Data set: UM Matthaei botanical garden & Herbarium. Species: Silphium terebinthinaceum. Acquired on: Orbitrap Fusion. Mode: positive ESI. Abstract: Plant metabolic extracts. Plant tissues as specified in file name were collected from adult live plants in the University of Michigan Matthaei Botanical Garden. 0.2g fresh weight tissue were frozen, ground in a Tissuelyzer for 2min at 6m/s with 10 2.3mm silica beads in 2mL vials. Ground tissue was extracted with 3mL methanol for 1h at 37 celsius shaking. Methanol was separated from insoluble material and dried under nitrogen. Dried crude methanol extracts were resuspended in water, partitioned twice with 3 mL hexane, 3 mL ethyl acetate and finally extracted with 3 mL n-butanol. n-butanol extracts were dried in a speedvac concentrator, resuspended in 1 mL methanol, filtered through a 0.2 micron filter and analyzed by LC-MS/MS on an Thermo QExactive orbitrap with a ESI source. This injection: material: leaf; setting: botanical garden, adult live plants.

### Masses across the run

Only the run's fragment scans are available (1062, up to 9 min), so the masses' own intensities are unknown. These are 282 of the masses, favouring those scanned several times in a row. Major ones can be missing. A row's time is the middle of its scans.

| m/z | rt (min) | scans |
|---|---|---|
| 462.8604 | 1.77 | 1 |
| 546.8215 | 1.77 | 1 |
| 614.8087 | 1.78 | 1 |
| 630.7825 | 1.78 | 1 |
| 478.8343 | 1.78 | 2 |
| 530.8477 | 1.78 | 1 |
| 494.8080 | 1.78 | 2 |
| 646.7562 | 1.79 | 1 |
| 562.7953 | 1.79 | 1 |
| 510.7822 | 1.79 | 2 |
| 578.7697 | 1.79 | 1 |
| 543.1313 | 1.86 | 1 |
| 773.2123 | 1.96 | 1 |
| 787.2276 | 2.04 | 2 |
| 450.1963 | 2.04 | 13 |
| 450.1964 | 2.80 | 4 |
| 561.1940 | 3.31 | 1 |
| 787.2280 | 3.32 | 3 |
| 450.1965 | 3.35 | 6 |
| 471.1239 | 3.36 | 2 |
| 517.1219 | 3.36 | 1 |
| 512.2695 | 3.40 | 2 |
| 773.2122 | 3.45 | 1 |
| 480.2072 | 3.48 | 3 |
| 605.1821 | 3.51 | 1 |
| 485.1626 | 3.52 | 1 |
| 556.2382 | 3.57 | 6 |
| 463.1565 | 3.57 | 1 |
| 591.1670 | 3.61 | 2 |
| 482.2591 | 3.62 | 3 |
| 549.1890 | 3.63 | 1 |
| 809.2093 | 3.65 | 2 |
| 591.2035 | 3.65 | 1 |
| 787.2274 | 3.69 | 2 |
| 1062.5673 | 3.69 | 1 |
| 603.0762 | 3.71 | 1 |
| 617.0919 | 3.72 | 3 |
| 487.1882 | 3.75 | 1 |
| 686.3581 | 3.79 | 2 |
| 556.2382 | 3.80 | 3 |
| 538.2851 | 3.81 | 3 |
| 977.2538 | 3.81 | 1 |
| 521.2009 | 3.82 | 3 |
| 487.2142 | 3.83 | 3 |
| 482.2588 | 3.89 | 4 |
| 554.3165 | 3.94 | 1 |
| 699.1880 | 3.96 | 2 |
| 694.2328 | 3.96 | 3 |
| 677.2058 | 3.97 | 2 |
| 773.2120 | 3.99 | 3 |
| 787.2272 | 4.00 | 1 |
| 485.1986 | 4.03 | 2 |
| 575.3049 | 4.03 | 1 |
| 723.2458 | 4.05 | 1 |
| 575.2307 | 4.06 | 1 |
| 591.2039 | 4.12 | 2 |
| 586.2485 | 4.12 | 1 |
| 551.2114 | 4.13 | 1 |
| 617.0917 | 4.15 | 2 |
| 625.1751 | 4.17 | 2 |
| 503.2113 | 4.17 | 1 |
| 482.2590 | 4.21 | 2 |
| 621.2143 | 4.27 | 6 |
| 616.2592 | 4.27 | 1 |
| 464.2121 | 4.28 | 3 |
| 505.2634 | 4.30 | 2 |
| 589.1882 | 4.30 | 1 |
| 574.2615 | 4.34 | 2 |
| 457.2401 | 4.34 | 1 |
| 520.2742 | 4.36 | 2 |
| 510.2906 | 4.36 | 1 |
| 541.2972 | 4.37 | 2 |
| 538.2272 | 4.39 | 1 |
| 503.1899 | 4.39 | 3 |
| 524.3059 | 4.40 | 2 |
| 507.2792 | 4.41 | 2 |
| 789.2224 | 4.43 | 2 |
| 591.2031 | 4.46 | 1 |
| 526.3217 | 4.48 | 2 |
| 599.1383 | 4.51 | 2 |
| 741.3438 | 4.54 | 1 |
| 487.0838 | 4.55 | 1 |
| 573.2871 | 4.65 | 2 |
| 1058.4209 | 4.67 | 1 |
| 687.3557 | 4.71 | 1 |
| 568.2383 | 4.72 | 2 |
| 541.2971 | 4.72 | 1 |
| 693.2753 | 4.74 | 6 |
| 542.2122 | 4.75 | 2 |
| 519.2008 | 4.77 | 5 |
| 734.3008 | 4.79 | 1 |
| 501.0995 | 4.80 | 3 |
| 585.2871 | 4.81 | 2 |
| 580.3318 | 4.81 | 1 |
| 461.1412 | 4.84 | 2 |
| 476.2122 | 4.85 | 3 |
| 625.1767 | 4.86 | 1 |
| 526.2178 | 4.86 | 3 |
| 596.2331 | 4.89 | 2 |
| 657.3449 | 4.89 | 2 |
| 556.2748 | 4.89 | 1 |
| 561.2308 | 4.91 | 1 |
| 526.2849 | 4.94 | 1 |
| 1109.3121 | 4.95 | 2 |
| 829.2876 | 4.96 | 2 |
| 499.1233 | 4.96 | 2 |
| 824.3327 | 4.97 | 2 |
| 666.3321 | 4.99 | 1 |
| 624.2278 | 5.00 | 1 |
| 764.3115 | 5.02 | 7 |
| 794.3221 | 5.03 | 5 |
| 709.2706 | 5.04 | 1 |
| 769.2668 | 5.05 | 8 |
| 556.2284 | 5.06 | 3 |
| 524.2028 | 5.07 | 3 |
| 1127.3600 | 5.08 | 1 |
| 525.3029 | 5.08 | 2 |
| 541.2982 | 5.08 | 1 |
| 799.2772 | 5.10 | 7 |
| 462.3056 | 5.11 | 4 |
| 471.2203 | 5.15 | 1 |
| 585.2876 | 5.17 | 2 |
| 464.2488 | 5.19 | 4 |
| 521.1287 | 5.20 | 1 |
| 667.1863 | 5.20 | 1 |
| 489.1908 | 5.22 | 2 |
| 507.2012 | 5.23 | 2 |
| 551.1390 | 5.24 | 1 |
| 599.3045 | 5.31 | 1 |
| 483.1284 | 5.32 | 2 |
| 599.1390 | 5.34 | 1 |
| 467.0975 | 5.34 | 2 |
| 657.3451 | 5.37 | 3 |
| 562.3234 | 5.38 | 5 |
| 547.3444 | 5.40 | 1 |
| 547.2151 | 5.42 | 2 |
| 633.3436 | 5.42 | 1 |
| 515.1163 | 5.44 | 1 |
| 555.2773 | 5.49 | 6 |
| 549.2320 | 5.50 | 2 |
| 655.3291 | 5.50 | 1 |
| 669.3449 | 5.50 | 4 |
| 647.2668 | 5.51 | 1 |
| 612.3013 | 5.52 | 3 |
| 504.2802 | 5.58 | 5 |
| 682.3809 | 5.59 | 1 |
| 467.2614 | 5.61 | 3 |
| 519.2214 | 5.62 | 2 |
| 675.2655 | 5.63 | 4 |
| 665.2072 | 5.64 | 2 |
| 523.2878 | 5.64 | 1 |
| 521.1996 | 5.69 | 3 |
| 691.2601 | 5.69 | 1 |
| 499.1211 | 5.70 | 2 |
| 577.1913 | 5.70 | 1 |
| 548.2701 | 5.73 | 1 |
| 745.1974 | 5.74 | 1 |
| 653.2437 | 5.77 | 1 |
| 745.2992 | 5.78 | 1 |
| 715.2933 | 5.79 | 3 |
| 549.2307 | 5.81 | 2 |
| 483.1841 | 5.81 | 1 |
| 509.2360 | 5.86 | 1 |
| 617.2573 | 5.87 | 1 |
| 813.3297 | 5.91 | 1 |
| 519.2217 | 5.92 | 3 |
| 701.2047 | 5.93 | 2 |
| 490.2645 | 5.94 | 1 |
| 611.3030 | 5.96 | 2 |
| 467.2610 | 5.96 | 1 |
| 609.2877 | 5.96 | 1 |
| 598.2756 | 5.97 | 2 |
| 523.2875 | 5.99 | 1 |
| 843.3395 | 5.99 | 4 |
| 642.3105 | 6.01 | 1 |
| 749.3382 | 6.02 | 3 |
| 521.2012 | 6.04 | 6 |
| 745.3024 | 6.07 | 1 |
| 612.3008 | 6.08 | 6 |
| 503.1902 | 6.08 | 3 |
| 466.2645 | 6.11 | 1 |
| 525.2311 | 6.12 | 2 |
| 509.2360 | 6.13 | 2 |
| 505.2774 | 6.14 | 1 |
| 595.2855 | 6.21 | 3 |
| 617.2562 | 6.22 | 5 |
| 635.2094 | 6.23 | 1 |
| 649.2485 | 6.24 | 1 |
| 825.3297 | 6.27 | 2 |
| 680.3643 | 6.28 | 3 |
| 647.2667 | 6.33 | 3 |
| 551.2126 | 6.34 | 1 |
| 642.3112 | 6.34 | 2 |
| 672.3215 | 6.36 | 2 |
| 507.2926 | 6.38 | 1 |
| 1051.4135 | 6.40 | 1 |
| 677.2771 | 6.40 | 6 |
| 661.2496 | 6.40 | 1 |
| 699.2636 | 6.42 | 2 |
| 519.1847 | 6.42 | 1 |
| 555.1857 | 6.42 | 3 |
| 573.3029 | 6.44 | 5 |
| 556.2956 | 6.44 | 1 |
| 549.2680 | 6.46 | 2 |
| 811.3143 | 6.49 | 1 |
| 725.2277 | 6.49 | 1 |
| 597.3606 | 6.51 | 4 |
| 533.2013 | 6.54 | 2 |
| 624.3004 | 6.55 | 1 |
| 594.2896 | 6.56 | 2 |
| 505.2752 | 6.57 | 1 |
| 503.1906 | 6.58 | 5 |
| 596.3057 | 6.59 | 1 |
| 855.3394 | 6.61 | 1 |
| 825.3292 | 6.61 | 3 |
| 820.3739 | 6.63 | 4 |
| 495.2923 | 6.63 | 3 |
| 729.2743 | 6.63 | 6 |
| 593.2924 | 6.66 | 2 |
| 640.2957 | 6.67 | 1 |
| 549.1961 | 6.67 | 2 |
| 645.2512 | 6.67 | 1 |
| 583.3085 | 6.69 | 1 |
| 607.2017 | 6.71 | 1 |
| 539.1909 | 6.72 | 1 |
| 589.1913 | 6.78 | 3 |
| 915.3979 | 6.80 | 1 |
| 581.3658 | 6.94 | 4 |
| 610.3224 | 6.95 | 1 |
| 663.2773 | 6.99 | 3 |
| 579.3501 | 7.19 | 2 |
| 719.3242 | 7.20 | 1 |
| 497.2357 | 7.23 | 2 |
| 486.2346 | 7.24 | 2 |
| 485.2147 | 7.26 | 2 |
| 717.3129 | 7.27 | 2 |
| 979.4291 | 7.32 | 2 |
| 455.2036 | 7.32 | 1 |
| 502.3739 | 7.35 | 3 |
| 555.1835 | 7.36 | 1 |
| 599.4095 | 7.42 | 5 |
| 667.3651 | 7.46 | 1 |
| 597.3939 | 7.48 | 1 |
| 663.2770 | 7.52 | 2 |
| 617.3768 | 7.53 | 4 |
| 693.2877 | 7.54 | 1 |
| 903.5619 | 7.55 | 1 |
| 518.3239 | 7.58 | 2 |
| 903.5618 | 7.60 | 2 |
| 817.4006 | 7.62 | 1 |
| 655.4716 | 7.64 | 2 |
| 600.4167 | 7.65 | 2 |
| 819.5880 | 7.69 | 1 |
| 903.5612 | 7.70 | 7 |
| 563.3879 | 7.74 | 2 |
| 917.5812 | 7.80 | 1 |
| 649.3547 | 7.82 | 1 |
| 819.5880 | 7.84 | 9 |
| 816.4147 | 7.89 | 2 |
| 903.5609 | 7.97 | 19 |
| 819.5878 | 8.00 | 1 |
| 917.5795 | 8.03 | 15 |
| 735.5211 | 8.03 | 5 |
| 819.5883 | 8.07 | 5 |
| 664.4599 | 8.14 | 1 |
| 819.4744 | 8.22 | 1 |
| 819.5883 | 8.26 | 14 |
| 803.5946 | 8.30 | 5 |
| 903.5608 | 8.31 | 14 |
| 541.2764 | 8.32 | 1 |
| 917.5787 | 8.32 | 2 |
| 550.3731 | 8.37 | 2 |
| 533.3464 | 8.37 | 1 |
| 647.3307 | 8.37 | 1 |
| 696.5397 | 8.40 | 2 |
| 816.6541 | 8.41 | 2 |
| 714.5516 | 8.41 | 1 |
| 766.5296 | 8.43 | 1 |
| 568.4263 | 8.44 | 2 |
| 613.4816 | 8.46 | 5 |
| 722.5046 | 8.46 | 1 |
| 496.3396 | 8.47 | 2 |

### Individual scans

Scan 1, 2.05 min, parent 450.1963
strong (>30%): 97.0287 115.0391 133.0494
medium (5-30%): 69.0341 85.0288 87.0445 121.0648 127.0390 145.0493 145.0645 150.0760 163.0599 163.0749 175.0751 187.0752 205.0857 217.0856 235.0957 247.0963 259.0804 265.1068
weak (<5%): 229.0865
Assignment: [M+NH4]+, C19H28O11, OCC1(O)COC(OCC2OC(OCCc3ccc(O)cc3)C(O)C(O)C2O)C1O, osmanthuside H [level 2] The spectrum does not separate it from Darendoside A (OCC1OC(OCCc2ccc(O)cc2)C(OC2OCC(O)(CO)C2O)C(O)C1O).
Fragment ions:
  m/z 69.0341 C4H5O+
  m/z 85.0288 C4H5O2+
  m/z 87.0445 C4H7O2+
  m/z 97.0287 C5H5O2+
  m/z 115.0391 C5H7O3+
  m/z 121.0648 C8H9O+
  m/z 127.0390 C6H7O3+
  m/z 133.0494 C5H9O4+
  m/z 145.0493 C6H9O4+
  m/z 145.0645 C10H9O+
  m/z 150.0760 C5H12NO4+
  m/z 163.0599 C6H11O5+
  m/z 163.0749 C10H11O2+
  m/z 175.0751 C11H11O2+
  m/z 187.0752 C12H11O2+
  m/z 205.0857 C12H13O3+
  m/z 217.0856 C13H13O3+
  m/z 229.0865 C14H13O3+
  m/z 235.0957 C13H15O4+
  m/z 247.0963 C14H15O4+
  m/z 259.0804 C11H15O7+

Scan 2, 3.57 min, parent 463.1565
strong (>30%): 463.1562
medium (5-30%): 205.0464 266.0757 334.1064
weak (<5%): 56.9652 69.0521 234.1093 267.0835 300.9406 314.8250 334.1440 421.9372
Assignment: Tentatively COc1cc(C(O)C(CO)Oc2c(OC)cc(C(O)C(O)CO)cc2OC)ccc1O (C21H28O10, [M+Na]+). A better scan would help confirm this.
Fragment ions:
  m/z 205.0464 C9H10NaO4+
  m/z 266.0757 C11H15NaO6+•
  m/z 267.0835 C11H16NaO6+
  m/z 463.1562 C21H28NaO10+ precursor
Structure candidates for C21H28O10 [M+Na]+, most likely first:
  COc1cc(C(O)C(CO)Oc2c(OC)cc(C(O)C(O)CO)cc2OC)ccc1O: 58%
  not listed: 42%

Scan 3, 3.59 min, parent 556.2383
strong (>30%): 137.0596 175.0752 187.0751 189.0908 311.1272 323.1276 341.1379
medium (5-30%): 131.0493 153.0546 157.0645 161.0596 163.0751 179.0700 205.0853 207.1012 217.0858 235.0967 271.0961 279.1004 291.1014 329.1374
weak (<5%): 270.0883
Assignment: Level 2: C26H34O12 | [M+NH4]+ | COc1cc(C(O)C2COC(c3ccc(OC4OC(CO)C(O)C(O)C4O)c(OC)c3)C2CO)ccc1O A positional isomer or stereoisomer could give the same spectrum.
Fragment ions:
  m/z 137.0596 C8H9O2+
  m/z 153.0546 C8H9O3+
  m/z 157.0645 C11H9O+
  m/z 163.0751 C10H11O2+
  m/z 175.0752 C11H11O2+
  m/z 187.0751 C12H11O2+
  m/z 189.0908 C12H13O2+
  m/z 205.0853 C12H13O3+
  m/z 207.1012 C12H15O3+
  m/z 217.0858 C13H13O3+
  m/z 271.0961 C16H15O4+
  m/z 291.1014 C19H15O3+

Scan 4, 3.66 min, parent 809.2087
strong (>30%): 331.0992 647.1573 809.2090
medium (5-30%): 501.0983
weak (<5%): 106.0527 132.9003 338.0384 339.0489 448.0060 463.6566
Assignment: Tentatively COc1ccc(-c2oc3cc(OC4OC(CO)C(O)C(O)C4O)cc(O)c3c(=O)c2OC2OC(COC3OC(C)C(O)C(O)C3O)C(O)C(O)C2O)cc1O or a related isomer (C34H42O21, [M+Na]+). Likely class: Flavonoids.
Fragment ions:
  m/z 331.0992 C12H20NaO9+
  m/z 339.0489 C18H11O7+
  m/z 647.1573 C28H32NaO16+
  m/z 809.2090 C34H42NaO21+ precursor
Structure candidates for C34H42O21 [M+Na]+, most likely first:
  COc1ccc(-c2oc3cc(OC4OC(CO)C(O)C(O)C4O)cc(O)c3c(=O)c2OC2OC(COC3OC(C)C(O)C(O)C3O)C(O)C(O)C2O)cc1O: 37%
  COc1cc(-c2oc3cc(OC4OC(CO)C(O)C(O)C4O)cc(O)c3c(=O)c2OC2OC(COC3OC(C)C(O)C(O)C3O)C(O)C(O)C2O)ccc1O: 15%
  COc1cc(-c2oc3cc(OC4OC(COC5OC(C)C(O)C(O)C5O)C(O)C(O)C4O)cc(O)c3c(=O)c2OC2OC(CO)C(O)C(O)C2O)ccc1O: 11%
  not listed: 37%

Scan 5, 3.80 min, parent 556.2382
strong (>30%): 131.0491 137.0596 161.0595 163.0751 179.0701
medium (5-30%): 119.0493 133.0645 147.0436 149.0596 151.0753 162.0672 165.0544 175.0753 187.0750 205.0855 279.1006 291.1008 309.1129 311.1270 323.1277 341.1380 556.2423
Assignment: Tentatively COc1cc(C(OC2OC(CO)C(O)C(O)C2O)C(CO)Oc2ccc(C=CCO)cc2OC)ccc1O or a related isomer (C26H34O12, [M+NH4]+).
Fragment ions:
  m/z 119.0493 C8H7O+
  m/z 131.0491 C9H7O+
  m/z 133.0645 C9H9O+
  m/z 137.0596 C8H9O2+
  m/z 147.0436 C9H7O2+
  m/z 149.0596 C9H9O2+
  m/z 151.0753 C9H11O2+
  m/z 161.0595 C10H9O2+
  m/z 163.0751 C10H11O2+
  m/z 165.0544 C9H9O3+
  m/z 175.0753 C11H11O2+
  m/z 179.0701 C10H11O3+
  m/z 187.0750 C12H11O2+
  m/z 205.0855 C12H13O3+
  m/z 279.1006 C18H15O3+
  m/z 291.1008 C19H15O3+
  m/z 556.2423 C26H38NO12+ precursor

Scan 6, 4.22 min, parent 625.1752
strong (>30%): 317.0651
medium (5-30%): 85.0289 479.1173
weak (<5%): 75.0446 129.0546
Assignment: [M+H]+ of isorhamnetin-3-O-rutinoside (C28H32O16); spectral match. COc1cc(-c2oc3cc(O)cc(O)c3c(=O)c2OC2OC(COC3OC(C)C(O)C(O)C3O)C(O)C(O)C2O)ccc1O Ambiguous: COc1cc(-c2oc3cc(O)cc(O)c3c(=O)c2OCC2OC(OC3OC(C)C(O)C(O)C3O)C(O)C(O)C2O)ccc1O fits too.
Fragment ions:
  m/z 85.0289 C4H5O2+
  m/z 129.0546 C6H9O3+
  m/z 317.0651 C16H13O7+
  m/z 479.1173 C22H23O12+

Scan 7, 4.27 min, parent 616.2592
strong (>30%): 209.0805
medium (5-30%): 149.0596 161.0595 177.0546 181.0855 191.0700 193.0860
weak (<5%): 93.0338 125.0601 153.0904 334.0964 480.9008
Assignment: Tentatively COc1cc(C=CCO)cc(OC)c1OC(CO)C(O)c1cc(OC)c(OC2OC(CO)C(O)C(O)C2O)c(OC)c1 or a related isomer (C28H38O14, [M+NH4]+). Likely class: Lignan glycosides.
Fragment ions:
  m/z 149.0596 C9H9O2+
  m/z 153.0904 C9H13O2+
  m/z 161.0595 C10H9O2+
  m/z 177.0546 C10H9O3+
  m/z 181.0855 C10H13O3+
  m/z 191.0700 C11H11O3+
  m/z 193.0860 C11H13O3+
  m/z 209.0805 C11H13O4+
Structure candidates for C28H38O14 [M+NH4]+, most likely first:
  COc1cc(C=CCO)cc(OC)c1OC(CO)C(O)c1cc(OC)c(OC2OC(CO)C(O)C(O)C2O)c(OC)c1: 11%
  COc1cc(C(O)C(COC2OC(CO)C(O)C(O)C2O)Oc2c(OC)cc(C=CCO)cc2OC)cc(OC)c1O: 9%
  COc1cc(C(O)C(CO)Oc2c(OC)cc(C=CCOC3OC(CO)C(O)C(O)C3O)cc2OC)cc(OC)c1O: 4%
  COc1cc(C(O)C(COC2C(O)OC(CO)C(O)C2O)Oc2c(OC)cc(C=CCO)cc2OC)cc(OC)c1O: 3%
  not listed: 73%

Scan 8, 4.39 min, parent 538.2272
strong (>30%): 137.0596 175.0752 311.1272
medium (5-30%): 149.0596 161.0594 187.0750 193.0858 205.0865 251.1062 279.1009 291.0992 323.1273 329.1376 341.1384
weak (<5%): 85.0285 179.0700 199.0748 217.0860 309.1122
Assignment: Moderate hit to Dehydrodiconiferyl alcohol 4-O-beta-D-glucopyranoside, C(O)C1OC(Oc2ccc(C3Oc4c(OC)cc(C=CCO)cc4C3CO)cc2OC)C(O)C(O)C1O; C26H32O11 as [M+NH4]+. The formula is firmer than the structure.
Fragment ions:
  m/z 85.0285 C4H5O2+
  m/z 137.0596 C8H9O2+
  m/z 149.0596 C9H9O2+
  m/z 161.0594 C10H9O2+
  m/z 175.0752 C11H11O2+
  m/z 187.0750 C12H11O2+
  m/z 193.0858 C11H13O3+
  m/z 199.0748 C13H11O2+
  m/z 205.0865 C12H13O3+
  m/z 217.0860 C13H13O3+
  m/z 251.1062 C17H15O2+
  m/z 279.1009 C18H15O3+
  m/z 311.1272 C19H19O4+
  m/z 329.1376 C19H21O5+
  m/z 341.1384 C20H21O5+

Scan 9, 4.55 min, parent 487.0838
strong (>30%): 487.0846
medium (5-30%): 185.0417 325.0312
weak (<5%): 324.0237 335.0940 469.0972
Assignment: Tentatively Hyperoside, O=c1c(OC2OC(CO)C(O)C(O)C2O)c(-c2ccc(O)c(O)c2)oc2cc(O)cc(O)c12 or a related isomer (C21H20O12, [M+Na]+).
Fragment ions:
  m/z 185.0417 C6H10NaO5+
  m/z 324.0237 C15H9NaO7+•
  m/z 325.0312 C15H10NaO7+
  m/z 487.0846 C21H20NaO12+ precursor

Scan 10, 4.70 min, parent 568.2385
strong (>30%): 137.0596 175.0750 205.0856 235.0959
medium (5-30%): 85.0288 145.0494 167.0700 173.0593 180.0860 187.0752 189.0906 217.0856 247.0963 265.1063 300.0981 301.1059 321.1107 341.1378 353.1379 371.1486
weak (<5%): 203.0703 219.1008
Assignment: Tentatively Isoeucommin A, COc1cc(C2OCC3C(c4cc(OC)c(O)c(OC)c4)OCC23)ccc1OC1OC(CO)C(O)C(O)C1O or a related isomer (C27H34O12, [M+NH4]+).
Fragment ions:
  m/z 85.0288 C4H5O2+
  m/z 137.0596 C8H9O2+
  m/z 145.0494 C6H9O4+
  m/z 167.0700 C9H11O3+
  m/z 173.0593 C11H9O2+
  m/z 175.0750 C11H11O2+
  m/z 180.0860 C6H14NO5+
  m/z 187.0752 C12H11O2+
  m/z 189.0906 C12H13O2+
  m/z 205.0856 C12H13O3+
  m/z 217.0856 C13H13O3+
  m/z 219.1008 C13H15O3+
  m/z 235.0959 C13H15O4+
  m/z 247.0963 C14H15O4+
  m/z 265.1063 C14H17O5+
  m/z 341.1378 C20H21O5+
  m/z 371.1486 C21H23O6+
Structure candidates for C27H34O12 [M+NH4]+, most likely first:
  Isoeucommin A, COc1cc(C2OCC3C(c4cc(OC)c(O)c(OC)c4)OCC23)ccc1OC1OC(CO)C(O)C(O)C1O: 26%
  Eucommin A, COc1cc(C2OCC3C(c4cc(OC)c(OC5OC(CO)C(O)C(O)C5O)c(OC)c4)OCC23)ccc1O: 11%
  not listed: 63%

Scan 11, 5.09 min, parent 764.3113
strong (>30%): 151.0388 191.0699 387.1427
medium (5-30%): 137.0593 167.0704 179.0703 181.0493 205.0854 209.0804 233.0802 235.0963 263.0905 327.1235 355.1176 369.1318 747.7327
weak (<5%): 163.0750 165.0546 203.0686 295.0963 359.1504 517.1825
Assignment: Tentatively COc1cc(C2OC(c3cc(OC)c(OC(CO)C(O)c4ccc(OC5OC(CO)C(O)C(O)C5O)c(OC)c4)c(OC)c3)C3COCC23)ccc1O or a related isomer (C37H46O16, [M+NH4]+).
Fragment ions:
  m/z 137.0593 C8H9O2+
  m/z 151.0388 C8H7O3+
  m/z 163.0750 C10H11O2+
  m/z 167.0704 C9H11O3+
  m/z 179.0703 C10H11O3+
  m/z 181.0493 C9H9O4+
  m/z 191.0699 C11H11O3+
  m/z 205.0854 C12H13O3+
  m/z 209.0804 C11H13O4+
  m/z 233.0802 C13H13O4+
  m/z 235.0963 C13H15O4+
  m/z 263.0905 C14H15O5+
  m/z 327.1235 C19H19O5+
  m/z 355.1176 C20H19O6+
  m/z 387.1427 C21H23O7+

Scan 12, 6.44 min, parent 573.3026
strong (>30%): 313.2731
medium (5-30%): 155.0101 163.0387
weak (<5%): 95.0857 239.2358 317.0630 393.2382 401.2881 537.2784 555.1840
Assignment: Lipid LPI 16:0 (C25H49O12P, [M+H]+); chains and positions are not fixed.
Fragment ions:
  m/z 155.0101 C3H8O5P+
  m/z 163.0387 C9H7O3+
  m/z 313.2731 C19H37O3+

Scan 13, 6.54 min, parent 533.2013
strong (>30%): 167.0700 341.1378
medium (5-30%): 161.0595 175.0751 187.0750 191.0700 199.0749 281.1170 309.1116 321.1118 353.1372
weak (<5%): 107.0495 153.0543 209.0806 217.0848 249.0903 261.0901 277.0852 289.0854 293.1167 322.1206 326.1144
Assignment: Tentatively COc1cc(C2Oc3c(OC)cc(C=CCO)cc3C2COC2OC(CO)C(O)C(O)C2O)cc(OC)c1O or a related isomer (C27H34O12, [M+H-H2O]+).
Fragment ions:
  m/z 161.0595 C10H9O2+
  m/z 167.0700 C9H11O3+
  m/z 175.0751 C11H11O2+
  m/z 187.0750 C12H11O2+
  m/z 191.0700 C11H11O3+
  m/z 199.0749 C13H11O2+
  m/z 281.1170 C18H17O3+
  m/z 289.0854 C19H13O3+
  m/z 309.1116 C19H17O4+
  m/z 321.1118 C20H17O4+
  m/z 341.1378 C20H21O5+
  m/z 353.1372 C21H21O5+

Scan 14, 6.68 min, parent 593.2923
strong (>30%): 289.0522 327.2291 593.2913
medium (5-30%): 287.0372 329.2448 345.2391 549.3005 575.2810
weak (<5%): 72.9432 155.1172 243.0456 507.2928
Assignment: Tentatively C=C1C(OC2OC(COC(=O)CC(=O)O)C(O)C(O)C2O)CC2C(C)(C)C(O)CCC2(C)C1CCC(C)=CCO or a related isomer (C29H46O11, [M+Na]+).
Fragment ions:
  m/z 287.0372 C9H12NaO9+
  m/z 289.0522 C9H14NaO9+
  m/z 327.2291 C20H32NaO2+
  m/z 329.2448 C20H34NaO2+
  m/z 345.2391 C20H34NaO3+
  m/z 507.2928 C26H44NaO8+ (C3H2O3 lost)
  m/z 575.2810 C29H44NaO10+ (H2O lost)
  m/z 593.2913 C29H46NaO11+ precursor
Structure candidates for C29H46O11 [M+Na]+, most likely first:
  C=C1C(OC2OC(COC(=O)CC(=O)O)C(O)C(O)C2O)CC2C(C)(C)C(O)CCC2(C)C1CCC(C)=CCO: 30%
  not listed: 70%

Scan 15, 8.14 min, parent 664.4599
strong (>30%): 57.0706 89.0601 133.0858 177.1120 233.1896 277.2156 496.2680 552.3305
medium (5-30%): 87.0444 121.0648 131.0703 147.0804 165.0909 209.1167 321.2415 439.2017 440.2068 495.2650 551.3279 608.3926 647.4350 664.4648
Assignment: Tentatively Oxtoxynol-10, CC(C)(C)CC(C)(C)c1ccc(OCCOCCOCCOCCOCCOCCOCCOCCOCCOCCO)cc1 (C34H62O11, [M+NH4]+).
Fragment ions:
  m/z 57.0706 C4H9+
  m/z 87.0444 C4H7O2+
  m/z 89.0601 C4H9O2+
  m/z 121.0648 C8H9O+
  m/z 131.0703 C6H11O3+
  m/z 133.0858 C6H13O3+
  m/z 147.0804 C10H11O+
  m/z 165.0909 C10H13O2+
  m/z 177.1120 C8H17O4+
  m/z 209.1167 C12H17O3+
  m/z 233.1896 C16H25O+
  m/z 277.2156 C18H29O2+
  m/z 321.2415 C20H33O3+
  m/z 647.4350 C34H63O11+ (NH3 lost)
  m/z 664.4648 C34H66NO11+ precursor
Structure candidates for C34H62O11 [M+NH4]+, most likely first:
  Oxtoxynol-10, CC(C)(C)CC(C)(C)c1ccc(OCCOCCOCCOCCOCCOCCOCCOCCOCCOCCO)cc1: 52%
  CCCCCCCCc1ccccc1OCCOCCOCCOCCOCCOCCOCCOCCOCCOCCO: 3%
  CCCCCC(C)(C)c1ccc(OCCOCCOCCOCCOCCOCCOCCOCCOCCOCCO)cc1: 3%
  not listed: 42%

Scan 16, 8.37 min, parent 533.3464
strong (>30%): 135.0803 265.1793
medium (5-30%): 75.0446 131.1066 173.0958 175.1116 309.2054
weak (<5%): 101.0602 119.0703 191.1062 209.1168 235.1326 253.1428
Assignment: [M+H]+ of C31H48O7, probably CCCCOCCOCC(O)COc1ccc(C(C)(C)c2ccc(OCC(O)COCCCC)cc2)cc1.
Fragment ions:
  m/z 75.0446 C3H7O2+
  m/z 131.1066 C7H15O2+
  m/z 135.0803 C9H11O+
  m/z 173.0958 C12H13O+
  m/z 175.1116 C12H15O+
  m/z 253.1428 C14H21O4+
  m/z 265.1793 C16H25O3+
  m/z 309.2054 C18H29O4+
Structure candidates for C31H48O7 [M+H]+, most likely first:
  CCCCOCCOCC(O)COc1ccc(C(C)(C)c2ccc(OCC(O)COCCCC)cc2)cc1: 74%
  not listed: 26%

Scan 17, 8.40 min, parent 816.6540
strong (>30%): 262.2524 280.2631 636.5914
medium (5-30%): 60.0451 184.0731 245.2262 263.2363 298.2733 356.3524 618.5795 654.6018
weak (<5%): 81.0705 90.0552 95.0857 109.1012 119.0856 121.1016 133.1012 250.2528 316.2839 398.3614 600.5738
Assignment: Tentatively the lipid HexCer 40:1;O4 (C46H89NO10, [M+H]+).
Fragment ions:
  m/z 60.0451 C2H6NO+
  m/z 95.0857 C7H11+
  m/z 245.2262 C18H29+
  m/z 262.2524 C18H32N+
  m/z 263.2363 C18H31O+
  m/z 280.2631 C18H34NO+
  m/z 298.2733 C18H36NO2+
  m/z 356.3524 C22H46NO2+
  m/z 636.5914 C40H78NO4+
  m/z 654.6018 C40H80NO5+

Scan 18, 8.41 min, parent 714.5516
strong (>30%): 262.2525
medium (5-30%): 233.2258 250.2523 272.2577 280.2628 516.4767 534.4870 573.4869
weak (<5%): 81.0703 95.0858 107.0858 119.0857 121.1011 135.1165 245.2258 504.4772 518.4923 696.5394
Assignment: Tentatively the lipid HexCer 34:2;O3 (C40H75NO9, [M+H]+).
Fragment ions:
  m/z 233.2258 C17H29+
  m/z 245.2258 C18H29+
  m/z 250.2523 C17H32N+
  m/z 262.2525 C18H32N+
  m/z 272.2577 C16H34NO2+
  m/z 280.2628 C18H34NO+
  m/z 504.4772 C33H62NO2+
  m/z 516.4767 C34H62NO2+
  m/z 518.4923 C34H64NO2+
  m/z 534.4870 C34H64NO3+
  m/z 573.4869 C37H65O4+

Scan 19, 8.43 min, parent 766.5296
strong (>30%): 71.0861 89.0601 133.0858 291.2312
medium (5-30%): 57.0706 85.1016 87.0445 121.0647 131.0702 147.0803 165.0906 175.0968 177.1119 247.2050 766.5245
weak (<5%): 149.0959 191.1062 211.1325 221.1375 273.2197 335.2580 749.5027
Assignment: Tentatively CCCCCCCCCc1ccc(OCCOCCOCCOCCOCCOCCOCCOCCOCCOCCOCCOCCO)cc1 or a related isomer (C39H72O13, [M+NH4]+).
Fragment ions:
  m/z 57.0706 C4H9+
  m/z 71.0861 C5H11+
  m/z 85.1016 C6H13+
  m/z 87.0445 C4H7O2+
  m/z 89.0601 C4H9O2+
  m/z 121.0647 C8H9O+
  m/z 131.0702 C6H11O3+
  m/z 133.0858 C6H13O3+
  m/z 147.0803 C10H11O+
  m/z 165.0906 C10H13O2+
  m/z 175.0968 C8H15O4+
  m/z 177.1119 C8H17O4+
  m/z 191.1062 C12H15O2+
  m/z 221.1375 C10H21O5+
  m/z 247.2050 C17H27O+
  m/z 291.2312 C19H31O2+
  m/z 766.5245 C39H76NO13+ precursor
Structure candidates for C39H72O13 [M+NH4]+, most likely first:
  CCCCCCCCCc1ccc(OCCOCCOCCOCCOCCOCCOCCOCCOCCOCCOCCOCCO)cc1: 33%
  CCCCCCC(C)(C)c1ccc(OCCOCCOCCOCCOCCOCCOCCOCCOCCOCCOCCOCCO)cc1: 4%
  not listed: 63%

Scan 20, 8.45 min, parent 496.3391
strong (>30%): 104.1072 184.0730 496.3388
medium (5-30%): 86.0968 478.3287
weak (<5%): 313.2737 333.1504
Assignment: Lipid: LPC 16:0 (C24H50NO7P, [M+H]+).
Fragment ions:
  m/z 86.0968 C5H12N+
  m/z 104.1072 C5H14NO+
  m/z 184.0730 C5H15NO4P+
  m/z 478.3287 C24H49NO6P+ (H2O lost)
  m/z 496.3388 C24H51NO7P+ precursor

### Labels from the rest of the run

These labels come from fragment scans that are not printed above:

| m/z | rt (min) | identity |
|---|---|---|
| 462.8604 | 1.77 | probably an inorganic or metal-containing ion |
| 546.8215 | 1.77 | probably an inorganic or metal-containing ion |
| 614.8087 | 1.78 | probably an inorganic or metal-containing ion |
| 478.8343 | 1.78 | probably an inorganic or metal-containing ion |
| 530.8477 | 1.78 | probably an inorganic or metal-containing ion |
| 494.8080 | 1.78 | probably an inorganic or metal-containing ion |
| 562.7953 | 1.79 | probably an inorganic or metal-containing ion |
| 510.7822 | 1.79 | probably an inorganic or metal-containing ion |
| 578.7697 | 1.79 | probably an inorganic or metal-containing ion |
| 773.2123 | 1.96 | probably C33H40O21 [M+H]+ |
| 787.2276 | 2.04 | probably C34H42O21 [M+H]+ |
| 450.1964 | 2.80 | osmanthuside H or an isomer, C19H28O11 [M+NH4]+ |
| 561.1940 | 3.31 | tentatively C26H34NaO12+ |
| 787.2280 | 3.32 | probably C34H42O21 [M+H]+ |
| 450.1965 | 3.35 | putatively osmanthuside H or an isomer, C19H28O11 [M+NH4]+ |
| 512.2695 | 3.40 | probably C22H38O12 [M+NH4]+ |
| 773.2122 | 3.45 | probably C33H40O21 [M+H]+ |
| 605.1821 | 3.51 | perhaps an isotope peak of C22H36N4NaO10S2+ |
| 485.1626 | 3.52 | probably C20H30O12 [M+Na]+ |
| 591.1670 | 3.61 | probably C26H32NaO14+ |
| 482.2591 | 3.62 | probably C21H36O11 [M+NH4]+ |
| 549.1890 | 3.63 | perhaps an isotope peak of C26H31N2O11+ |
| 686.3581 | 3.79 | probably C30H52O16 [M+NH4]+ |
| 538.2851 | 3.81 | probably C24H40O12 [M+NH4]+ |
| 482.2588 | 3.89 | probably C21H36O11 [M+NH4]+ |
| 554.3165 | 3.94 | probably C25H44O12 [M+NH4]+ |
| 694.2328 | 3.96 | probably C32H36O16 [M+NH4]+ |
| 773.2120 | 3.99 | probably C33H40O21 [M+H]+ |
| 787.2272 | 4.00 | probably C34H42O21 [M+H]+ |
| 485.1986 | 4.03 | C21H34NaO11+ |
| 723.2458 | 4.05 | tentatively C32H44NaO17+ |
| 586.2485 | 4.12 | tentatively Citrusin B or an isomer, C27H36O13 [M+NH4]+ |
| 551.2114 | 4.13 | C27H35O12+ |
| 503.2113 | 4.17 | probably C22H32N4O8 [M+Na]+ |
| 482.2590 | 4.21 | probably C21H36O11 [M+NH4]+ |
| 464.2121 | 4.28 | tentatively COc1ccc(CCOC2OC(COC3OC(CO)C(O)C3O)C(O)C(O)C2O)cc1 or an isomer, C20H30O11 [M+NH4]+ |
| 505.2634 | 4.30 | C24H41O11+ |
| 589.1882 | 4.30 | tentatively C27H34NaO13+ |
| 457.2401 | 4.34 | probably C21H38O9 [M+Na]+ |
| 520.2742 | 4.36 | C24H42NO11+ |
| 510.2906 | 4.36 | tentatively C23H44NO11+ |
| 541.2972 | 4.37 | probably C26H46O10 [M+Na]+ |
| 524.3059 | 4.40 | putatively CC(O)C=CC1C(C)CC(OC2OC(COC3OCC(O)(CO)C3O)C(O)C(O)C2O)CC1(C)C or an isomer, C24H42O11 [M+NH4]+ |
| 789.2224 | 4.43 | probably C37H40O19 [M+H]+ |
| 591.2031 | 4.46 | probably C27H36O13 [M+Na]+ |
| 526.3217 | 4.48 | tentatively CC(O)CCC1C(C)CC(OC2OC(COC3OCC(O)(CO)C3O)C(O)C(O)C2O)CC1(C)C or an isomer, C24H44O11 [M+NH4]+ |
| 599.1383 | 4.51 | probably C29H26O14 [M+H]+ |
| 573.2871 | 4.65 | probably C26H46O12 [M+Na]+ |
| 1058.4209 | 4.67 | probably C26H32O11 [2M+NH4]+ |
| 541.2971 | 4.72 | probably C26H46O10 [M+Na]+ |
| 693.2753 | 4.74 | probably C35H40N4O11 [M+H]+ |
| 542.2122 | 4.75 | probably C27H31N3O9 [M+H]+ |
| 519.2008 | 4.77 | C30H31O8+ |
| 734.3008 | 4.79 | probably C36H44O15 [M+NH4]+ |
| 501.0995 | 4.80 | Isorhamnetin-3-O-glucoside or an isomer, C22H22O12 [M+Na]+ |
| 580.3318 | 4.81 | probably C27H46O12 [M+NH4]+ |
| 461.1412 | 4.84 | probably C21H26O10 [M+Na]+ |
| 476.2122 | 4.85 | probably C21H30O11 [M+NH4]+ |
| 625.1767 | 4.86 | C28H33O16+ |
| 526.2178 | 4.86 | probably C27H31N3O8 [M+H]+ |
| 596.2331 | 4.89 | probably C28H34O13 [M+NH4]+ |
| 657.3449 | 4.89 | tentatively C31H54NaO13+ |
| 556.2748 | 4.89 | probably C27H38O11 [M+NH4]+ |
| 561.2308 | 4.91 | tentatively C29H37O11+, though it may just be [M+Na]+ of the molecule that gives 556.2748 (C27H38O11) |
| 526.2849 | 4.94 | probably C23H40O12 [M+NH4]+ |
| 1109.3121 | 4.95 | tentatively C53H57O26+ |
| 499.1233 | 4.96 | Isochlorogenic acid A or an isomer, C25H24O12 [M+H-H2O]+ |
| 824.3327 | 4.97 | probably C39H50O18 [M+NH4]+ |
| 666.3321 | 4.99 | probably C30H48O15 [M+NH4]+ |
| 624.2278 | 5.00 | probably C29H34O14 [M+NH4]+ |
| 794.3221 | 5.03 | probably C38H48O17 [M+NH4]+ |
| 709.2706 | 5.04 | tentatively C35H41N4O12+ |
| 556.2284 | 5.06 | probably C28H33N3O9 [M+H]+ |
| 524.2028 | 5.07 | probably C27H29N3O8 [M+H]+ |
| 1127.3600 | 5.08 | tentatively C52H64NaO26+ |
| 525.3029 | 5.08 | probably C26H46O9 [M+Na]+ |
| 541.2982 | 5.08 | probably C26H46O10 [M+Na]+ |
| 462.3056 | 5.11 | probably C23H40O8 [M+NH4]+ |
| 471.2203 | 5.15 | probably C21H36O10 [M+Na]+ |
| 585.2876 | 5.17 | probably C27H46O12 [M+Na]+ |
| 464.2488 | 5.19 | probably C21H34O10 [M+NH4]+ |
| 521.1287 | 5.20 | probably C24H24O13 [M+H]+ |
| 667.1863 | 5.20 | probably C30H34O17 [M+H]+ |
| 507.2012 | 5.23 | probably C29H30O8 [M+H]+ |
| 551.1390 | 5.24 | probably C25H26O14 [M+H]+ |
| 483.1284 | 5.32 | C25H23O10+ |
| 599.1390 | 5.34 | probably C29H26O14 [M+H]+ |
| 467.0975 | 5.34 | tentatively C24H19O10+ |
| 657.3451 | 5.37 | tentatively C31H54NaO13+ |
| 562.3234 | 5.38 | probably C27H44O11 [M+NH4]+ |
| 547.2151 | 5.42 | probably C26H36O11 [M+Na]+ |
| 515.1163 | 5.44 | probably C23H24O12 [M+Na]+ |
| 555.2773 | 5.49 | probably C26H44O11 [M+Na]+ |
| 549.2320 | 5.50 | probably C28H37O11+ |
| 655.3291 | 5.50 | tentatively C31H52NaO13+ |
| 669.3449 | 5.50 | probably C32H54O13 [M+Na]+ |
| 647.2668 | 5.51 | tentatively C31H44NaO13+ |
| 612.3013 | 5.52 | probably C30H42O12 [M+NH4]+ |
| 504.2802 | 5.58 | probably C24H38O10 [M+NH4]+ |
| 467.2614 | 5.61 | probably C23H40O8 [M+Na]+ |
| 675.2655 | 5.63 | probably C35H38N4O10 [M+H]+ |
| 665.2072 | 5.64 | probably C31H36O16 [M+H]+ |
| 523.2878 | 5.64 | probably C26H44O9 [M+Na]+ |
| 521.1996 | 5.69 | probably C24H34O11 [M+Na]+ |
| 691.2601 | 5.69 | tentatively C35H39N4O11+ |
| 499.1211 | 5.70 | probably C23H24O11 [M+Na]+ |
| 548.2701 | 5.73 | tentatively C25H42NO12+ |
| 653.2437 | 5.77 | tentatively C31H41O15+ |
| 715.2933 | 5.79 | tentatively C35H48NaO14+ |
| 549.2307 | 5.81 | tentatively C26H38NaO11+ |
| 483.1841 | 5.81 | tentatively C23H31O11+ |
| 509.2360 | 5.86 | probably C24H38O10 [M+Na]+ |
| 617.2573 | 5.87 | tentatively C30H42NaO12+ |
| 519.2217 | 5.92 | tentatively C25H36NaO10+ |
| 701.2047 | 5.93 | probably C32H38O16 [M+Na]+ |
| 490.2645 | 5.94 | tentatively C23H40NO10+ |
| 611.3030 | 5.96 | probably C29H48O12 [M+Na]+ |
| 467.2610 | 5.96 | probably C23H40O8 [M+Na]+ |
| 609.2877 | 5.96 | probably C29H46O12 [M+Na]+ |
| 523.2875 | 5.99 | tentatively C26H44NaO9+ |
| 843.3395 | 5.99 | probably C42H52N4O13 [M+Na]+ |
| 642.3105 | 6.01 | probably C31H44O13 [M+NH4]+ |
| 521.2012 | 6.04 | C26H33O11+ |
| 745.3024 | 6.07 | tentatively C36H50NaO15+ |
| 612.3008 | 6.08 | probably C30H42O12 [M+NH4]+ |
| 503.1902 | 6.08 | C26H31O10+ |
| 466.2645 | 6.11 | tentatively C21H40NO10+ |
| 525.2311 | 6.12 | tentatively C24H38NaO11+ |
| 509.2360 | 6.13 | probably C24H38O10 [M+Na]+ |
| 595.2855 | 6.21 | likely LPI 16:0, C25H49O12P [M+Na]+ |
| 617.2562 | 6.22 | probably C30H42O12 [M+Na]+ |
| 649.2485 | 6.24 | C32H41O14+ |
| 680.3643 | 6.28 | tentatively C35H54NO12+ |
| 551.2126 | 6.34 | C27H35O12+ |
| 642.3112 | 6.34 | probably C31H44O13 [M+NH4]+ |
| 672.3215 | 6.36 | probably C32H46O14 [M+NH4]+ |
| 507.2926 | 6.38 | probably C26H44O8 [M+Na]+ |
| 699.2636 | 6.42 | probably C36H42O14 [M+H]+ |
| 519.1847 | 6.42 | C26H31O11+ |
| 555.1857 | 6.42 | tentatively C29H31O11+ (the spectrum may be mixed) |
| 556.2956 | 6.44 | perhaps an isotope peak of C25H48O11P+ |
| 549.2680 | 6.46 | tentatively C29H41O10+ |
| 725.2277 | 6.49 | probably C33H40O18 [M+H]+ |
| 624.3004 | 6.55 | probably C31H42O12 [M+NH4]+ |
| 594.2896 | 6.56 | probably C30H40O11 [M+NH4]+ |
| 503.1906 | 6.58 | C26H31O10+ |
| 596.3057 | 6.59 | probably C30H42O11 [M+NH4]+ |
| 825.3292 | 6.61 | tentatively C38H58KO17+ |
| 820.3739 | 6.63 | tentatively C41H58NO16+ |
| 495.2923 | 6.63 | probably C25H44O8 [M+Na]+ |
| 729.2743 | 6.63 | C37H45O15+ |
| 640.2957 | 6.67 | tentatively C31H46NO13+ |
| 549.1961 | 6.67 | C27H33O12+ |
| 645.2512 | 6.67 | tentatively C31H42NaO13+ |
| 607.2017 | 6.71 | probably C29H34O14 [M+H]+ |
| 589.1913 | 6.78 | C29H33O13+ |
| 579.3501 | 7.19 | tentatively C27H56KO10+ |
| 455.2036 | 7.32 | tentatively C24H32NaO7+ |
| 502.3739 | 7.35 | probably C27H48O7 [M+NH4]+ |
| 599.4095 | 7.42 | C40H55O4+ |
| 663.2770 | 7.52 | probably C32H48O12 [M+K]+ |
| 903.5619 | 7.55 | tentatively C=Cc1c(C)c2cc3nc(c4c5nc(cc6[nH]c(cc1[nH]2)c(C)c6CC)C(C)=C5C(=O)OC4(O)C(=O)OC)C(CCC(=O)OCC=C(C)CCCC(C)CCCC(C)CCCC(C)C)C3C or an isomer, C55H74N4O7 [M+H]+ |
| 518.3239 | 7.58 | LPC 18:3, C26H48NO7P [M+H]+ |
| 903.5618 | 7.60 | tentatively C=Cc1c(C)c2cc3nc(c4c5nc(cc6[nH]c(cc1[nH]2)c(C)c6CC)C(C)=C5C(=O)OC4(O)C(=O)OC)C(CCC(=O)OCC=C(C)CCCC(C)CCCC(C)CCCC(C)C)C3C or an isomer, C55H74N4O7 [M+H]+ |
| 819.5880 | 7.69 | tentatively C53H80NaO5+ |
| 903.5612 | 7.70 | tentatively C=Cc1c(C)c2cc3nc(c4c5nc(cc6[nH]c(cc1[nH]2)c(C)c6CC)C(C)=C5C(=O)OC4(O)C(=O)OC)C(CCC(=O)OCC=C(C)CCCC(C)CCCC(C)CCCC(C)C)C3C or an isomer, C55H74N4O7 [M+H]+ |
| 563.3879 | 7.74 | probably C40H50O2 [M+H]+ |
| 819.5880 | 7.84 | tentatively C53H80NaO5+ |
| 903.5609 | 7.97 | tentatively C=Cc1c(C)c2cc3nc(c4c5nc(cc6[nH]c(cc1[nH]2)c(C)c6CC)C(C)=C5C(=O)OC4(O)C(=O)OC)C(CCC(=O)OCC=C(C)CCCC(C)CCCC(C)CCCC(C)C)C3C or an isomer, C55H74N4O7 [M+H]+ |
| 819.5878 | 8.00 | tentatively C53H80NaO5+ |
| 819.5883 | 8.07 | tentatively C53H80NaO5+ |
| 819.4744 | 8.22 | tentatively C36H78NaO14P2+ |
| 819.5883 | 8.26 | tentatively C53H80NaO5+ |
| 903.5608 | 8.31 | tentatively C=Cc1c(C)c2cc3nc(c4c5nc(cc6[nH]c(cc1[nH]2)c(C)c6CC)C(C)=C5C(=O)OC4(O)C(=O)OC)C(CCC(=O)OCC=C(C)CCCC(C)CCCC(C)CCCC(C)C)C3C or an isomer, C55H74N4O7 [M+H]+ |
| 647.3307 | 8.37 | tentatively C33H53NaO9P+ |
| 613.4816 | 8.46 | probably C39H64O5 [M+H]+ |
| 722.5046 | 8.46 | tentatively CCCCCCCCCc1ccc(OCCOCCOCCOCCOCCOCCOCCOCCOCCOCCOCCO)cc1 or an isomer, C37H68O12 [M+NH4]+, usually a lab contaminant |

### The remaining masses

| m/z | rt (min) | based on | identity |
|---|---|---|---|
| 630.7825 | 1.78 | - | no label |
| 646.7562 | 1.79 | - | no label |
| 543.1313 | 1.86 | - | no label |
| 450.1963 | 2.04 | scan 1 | putatively osmanthuside H or an isomer, C19H28O11 [M+NH4]+ |
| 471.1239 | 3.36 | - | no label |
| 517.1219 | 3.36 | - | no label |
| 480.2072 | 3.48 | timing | probably [M+NH4]+ of the molecule that gives 485.1626 (C20H30O12) |
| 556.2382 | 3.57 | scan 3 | putatively COc1cc(C(O)C2COC(c3ccc(OC4OC(CO)C(O)C(O)C4O)c(OC)c3)C2CO)ccc1O or an isomer, C26H34O12 [M+NH4]+ |
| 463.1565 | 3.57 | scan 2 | tentatively COc1cc(C(O)C(CO)Oc2c(OC)cc(C(O)C(O)CO)cc2OC)ccc1O, C21H28O10 [M+Na]+ |
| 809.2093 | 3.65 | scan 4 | tentatively COc1ccc(-c2oc3cc(OC4OC(CO)C(O)C(O)C4O)cc(O)c3c(=O)c2OC2OC(COC3OC(C)C(O)C(O)C3O)C(O)C(O)C2O)cc1O or an isomer, C34H42O21 [M+Na]+ |
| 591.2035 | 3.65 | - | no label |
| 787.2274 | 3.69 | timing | probably [M+H]+ of the molecule that gives 809.2093 (C34H42O21) |
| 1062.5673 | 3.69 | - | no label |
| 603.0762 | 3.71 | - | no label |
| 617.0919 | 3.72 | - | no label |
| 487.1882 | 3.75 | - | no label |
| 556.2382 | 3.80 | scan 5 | tentatively COc1cc(C(OC2OC(CO)C(O)C(O)C2O)C(CO)Oc2ccc(C=CCO)cc2OC)ccc1O or an isomer, C26H34O12 [M+NH4]+ |
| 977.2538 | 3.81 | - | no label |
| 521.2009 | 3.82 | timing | probably [M+H-H2O]+ of the molecule that gives 556.2382 (C26H34O12) |
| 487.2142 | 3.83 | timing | probably [M+Na]+ of the molecule that gives 482.2588 (C21H36O11) |
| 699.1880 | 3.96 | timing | probably [M+Na]+ of the molecule that gives 694.2328 (C32H36O16) |
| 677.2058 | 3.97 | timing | probably [M+H]+ of the molecule that gives 694.2328 (C32H36O16) |
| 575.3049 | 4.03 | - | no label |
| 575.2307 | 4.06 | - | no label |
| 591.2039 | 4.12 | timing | probably [M+Na]+ of the molecule that gives 586.2485 (tentatively Citrusin B or an isomer) |
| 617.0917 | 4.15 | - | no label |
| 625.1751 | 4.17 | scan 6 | putatively isorhamnetin-3-O-rutinoside or an isomer, C28H32O16 [M+H]+ |
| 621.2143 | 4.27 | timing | probably [M+Na]+ of the molecule that gives 616.2592 (C28H38O14) |
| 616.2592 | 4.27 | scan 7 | tentatively COc1cc(C=CCO)cc(OC)c1OC(CO)C(O)c1cc(OC)c(OC2OC(CO)C(O)C(O)C2O)c(OC)c1 or an isomer, C28H38O14 [M+NH4]+ |
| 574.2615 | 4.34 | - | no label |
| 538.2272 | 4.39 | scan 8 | tentatively Dehydrodiconiferyl alcohol 4-O-beta-D-glucopyranoside or an isomer, C26H32O11 [M+NH4]+ |
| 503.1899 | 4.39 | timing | probably [M+H-H2O]+ of the molecule that gives 538.2272 (C26H32O11) |
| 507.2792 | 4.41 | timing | probably [M+H]+ of the molecule that gives 524.3059 (C24H42O11) |
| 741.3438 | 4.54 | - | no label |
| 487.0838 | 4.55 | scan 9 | tentatively Hyperoside or an isomer, C21H20O12 [M+Na]+ |
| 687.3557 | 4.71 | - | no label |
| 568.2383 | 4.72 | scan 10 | tentatively Isoeucommin A or an isomer, C27H34O12 [M+NH4]+ |
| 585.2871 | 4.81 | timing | probably [M+Na]+ of the molecule that gives 580.3318 (C27H46O12) |
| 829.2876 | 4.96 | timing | probably [M+Na]+ of the molecule that gives 824.3327 (C39H50O18) |
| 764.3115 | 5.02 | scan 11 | tentatively COc1cc(C2OC(c3cc(OC)c(OC(CO)C(O)c4ccc(OC5OC(CO)C(O)C(O)C5O)c(OC)c4)c(OC)c3)C3COCC23)ccc1O or an isomer, C37H46O16 [M+NH4]+ |
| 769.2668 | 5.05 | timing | probably [M+Na]+ of the molecule that gives 764.3115 (C37H46O16) |
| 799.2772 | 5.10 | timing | probably [M+Na]+ of the molecule that gives 794.3221 (C38H48O17) |
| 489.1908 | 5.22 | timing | probably [M+H-H2O]+ of the molecule that gives 507.2012 (C29H30O8) |
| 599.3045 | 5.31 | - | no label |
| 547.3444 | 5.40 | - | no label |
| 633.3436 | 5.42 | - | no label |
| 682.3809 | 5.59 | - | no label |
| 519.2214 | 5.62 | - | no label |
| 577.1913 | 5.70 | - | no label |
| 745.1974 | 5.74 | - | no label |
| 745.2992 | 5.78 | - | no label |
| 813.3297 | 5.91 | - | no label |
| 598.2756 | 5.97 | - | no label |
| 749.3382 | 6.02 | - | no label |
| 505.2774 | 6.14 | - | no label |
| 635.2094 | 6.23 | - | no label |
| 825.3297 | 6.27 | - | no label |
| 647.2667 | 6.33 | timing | probably [M+Na]+ of the molecule that gives 642.3112 (C31H44O13) |
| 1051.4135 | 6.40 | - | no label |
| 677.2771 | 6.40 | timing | probably [M+Na]+ of the molecule that gives 672.3215 (C32H46O14) |
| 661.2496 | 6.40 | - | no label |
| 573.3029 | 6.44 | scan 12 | LPI 16:0, C25H49O12P [M+H]+ |
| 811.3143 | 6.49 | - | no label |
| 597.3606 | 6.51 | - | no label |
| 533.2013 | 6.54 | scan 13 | tentatively COc1cc(C2Oc3c(OC)cc(C=CCO)cc3C2COC2OC(CO)C(O)C(O)C2O)cc(OC)c1O or an isomer, C27H34O12 [M+H-H2O]+ |
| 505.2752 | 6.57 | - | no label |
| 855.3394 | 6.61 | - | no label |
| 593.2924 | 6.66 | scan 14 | tentatively C=C1C(OC2OC(COC(=O)CC(=O)O)C(O)C(O)C2O)CC2C(C)(C)C(O)CCC2(C)C1CCC(C)=CCO or an isomer, C29H46O11 [M+Na]+ |
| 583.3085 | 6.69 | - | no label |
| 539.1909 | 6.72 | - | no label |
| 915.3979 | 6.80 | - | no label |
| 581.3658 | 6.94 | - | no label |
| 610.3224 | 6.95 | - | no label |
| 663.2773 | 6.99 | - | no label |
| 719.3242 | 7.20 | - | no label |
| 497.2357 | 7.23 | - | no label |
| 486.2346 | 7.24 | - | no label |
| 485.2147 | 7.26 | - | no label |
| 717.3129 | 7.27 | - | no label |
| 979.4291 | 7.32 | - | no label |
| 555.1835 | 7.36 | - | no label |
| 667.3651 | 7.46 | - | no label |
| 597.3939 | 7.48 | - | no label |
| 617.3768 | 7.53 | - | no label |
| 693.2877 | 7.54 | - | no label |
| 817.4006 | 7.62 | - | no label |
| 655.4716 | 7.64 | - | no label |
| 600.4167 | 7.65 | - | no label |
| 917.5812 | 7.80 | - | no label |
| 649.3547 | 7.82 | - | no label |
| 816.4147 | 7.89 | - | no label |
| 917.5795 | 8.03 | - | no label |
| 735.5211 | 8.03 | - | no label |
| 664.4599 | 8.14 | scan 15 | tentatively Oxtoxynol-10, C34H62O11 [M+NH4]+, usually a lab contaminant |
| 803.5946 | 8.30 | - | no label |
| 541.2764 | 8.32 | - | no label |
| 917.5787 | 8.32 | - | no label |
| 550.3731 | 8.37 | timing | probably [M+NH4]+ of the molecule that gives 533.3464 (C31H48O7), usually a lab contaminant |
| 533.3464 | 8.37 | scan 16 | likely CCCCOCCOCC(O)COc1ccc(C(C)(C)c2ccc(OCC(O)COCCCC)cc2)cc1, C31H48O7 [M+H]+, usually a lab contaminant |
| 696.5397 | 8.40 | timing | probably [M+H-H2O]+ of the molecule that gives 714.5516 (tentatively HexCer 34:2;O3) |
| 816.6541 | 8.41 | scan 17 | tentatively HexCer 40:1;O4, C46H89NO10 [M+H]+ |
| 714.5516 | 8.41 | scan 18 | tentatively HexCer 34:2;O3, C40H75NO9 [M+H]+ |
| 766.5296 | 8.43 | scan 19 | tentatively CCCCCCCCCc1ccc(OCCOCCOCCOCCOCCOCCOCCOCCOCCOCCOCCOCCO)cc1 or an isomer, C39H72O13 [M+NH4]+, usually a lab contaminant |
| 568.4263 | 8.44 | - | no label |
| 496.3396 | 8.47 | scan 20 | LPC 16:0, C24H50NO7P [M+H]+ |

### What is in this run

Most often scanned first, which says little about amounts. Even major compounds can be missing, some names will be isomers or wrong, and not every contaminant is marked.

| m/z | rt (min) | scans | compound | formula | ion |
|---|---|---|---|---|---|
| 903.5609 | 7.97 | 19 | tentatively C=Cc1c(C)c2cc3nc(c4c5nc(cc6[nH]c(cc1[nH]2)c(C)c6CC)C(C)=C5C(=O)OC4(O)C(=O)OC)C(CCC(=O)OCC=C(C)CCCC(C)CCCC(C)CCCC(C)C)C3C or an isomer | C55H74N4O7 | [M+H]+ |
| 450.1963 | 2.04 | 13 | putatively osmanthuside H or an isomer | C19H28O11 | [M+NH4]+ |
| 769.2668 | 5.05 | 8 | tentatively COc1cc(C2OC(c3cc(OC)c(OC(CO)C(O)c4ccc(OC5OC(CO)C(O)C(O)C5O)c(OC)c4)c(OC)c3)C3COCC23)ccc1O or an isomer | C37H46O16 | probably [M+Na]+ |
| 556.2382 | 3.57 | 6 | putatively COc1cc(C(O)C2COC(c3ccc(OC4OC(CO)C(O)C(O)C4O)c(OC)c3)C2CO)ccc1O or an isomer | C26H34O12 | [M+NH4]+ |
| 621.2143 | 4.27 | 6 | tentatively COc1cc(C=CCO)cc(OC)c1OC(CO)C(O)c1cc(OC)c(OC2OC(CO)C(O)C(O)C2O)c(OC)c1 or an isomer | C28H38O14 | probably [M+Na]+ |
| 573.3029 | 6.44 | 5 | LPI 16:0 | C25H49O12P | [M+H]+ |
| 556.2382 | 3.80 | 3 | tentatively COc1cc(C(OC2OC(CO)C(O)C(O)C2O)C(CO)Oc2ccc(C=CCO)cc2OC)ccc1O or an isomer | C26H34O12 | [M+NH4]+ |
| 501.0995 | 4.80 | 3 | Isorhamnetin-3-O-glucoside or an isomer | C22H22O12 | [M+Na]+ |
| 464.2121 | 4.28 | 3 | tentatively COc1ccc(CCOC2OC(COC3OC(CO)C(O)C3O)C(O)C(O)C2O)cc1 or an isomer | C20H30O11 | [M+NH4]+ |
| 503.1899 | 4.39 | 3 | tentatively Dehydrodiconiferyl alcohol 4-O-beta-D-glucopyranoside or an isomer | C26H32O11 | probably [M+H-H2O]+ |
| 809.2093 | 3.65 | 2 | tentatively COc1ccc(-c2oc3cc(OC4OC(CO)C(O)C(O)C4O)cc(O)c3c(=O)c2OC2OC(COC3OC(C)C(O)C(O)C3O)C(O)C(O)C2O)cc1O or an isomer | C34H42O21 | [M+Na]+ |
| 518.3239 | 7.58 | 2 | LPC 18:3 | C26H48NO7P | [M+H]+ |
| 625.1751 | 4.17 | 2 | putatively isorhamnetin-3-O-rutinoside or an isomer | C28H32O16 | [M+H]+ |
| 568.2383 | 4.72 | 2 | tentatively Isoeucommin A or an isomer | C27H34O12 | [M+NH4]+ |
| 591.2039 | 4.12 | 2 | tentatively Citrusin B or an isomer | C27H36O13 | probably [M+Na]+ |
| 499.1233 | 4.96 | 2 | Isochlorogenic acid A or an isomer | C25H24O12 | [M+H-H2O]+ |
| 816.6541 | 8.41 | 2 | tentatively HexCer 40:1;O4 | C46H89NO10 | [M+H]+ |
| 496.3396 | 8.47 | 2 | LPC 16:0 | C24H50NO7P | [M+H]+ |
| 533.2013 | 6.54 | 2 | tentatively COc1cc(C2Oc3c(OC)cc(C=CCO)cc3C2COC2OC(CO)C(O)C(O)C2O)cc(OC)c1O or an isomer | C27H34O12 | [M+H-H2O]+ |
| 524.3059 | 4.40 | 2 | putatively CC(O)C=CC1C(C)CC(OC2OC(COC3OCC(O)(CO)C3O)C(O)C(O)C2O)CC1(C)C or an isomer | C24H42O11 | [M+NH4]+ |
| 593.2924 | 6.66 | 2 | tentatively C=C1C(OC2OC(COC(=O)CC(=O)O)C(O)C(O)C2O)CC2C(C)(C)C(O)CCC2(C)C1CCC(C)=CCO or an isomer | C29H46O11 | [M+Na]+ |
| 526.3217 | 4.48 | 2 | tentatively CC(O)CCC1C(C)CC(OC2OC(COC3OCC(O)(CO)C3O)C(O)C(O)C2O)CC1(C)C or an isomer | C24H44O11 | [M+NH4]+ |
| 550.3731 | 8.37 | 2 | likely CCCCOCCOCC(O)COc1ccc(C(C)(C)c2ccc(OCC(O)COCCCC)cc2)cc1, usually a lab contaminant | C31H48O7 | probably [M+NH4]+ |
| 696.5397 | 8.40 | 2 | tentatively HexCer 34:2;O3 | C40H75NO9 | probably [M+H-H2O]+ |
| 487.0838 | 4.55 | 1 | tentatively Hyperoside or an isomer | C21H20O12 | [M+Na]+ |
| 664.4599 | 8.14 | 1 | tentatively Oxtoxynol-10, usually a lab contaminant | C34H62O11 | [M+NH4]+ |
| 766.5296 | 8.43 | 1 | tentatively CCCCCCCCCc1ccc(OCCOCCOCCOCCOCCOCCOCCOCCOCCOCCOCCOCCO)cc1 or an isomer, usually a lab contaminant | C39H72O13 | [M+NH4]+ |
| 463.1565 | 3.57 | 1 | tentatively COc1cc(C(O)C(CO)Oc2c(OC)cc(C(O)C(O)CO)cc2OC)ccc1O | C21H28O10 | [M+Na]+ |
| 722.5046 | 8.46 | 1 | tentatively CCCCCCCCCc1ccc(OCCOCCOCCOCCOCCOCCOCCOCCOCCOCCOCCO)cc1 or an isomer, usually a lab contaminant | C37H68O12 | [M+NH4]+ |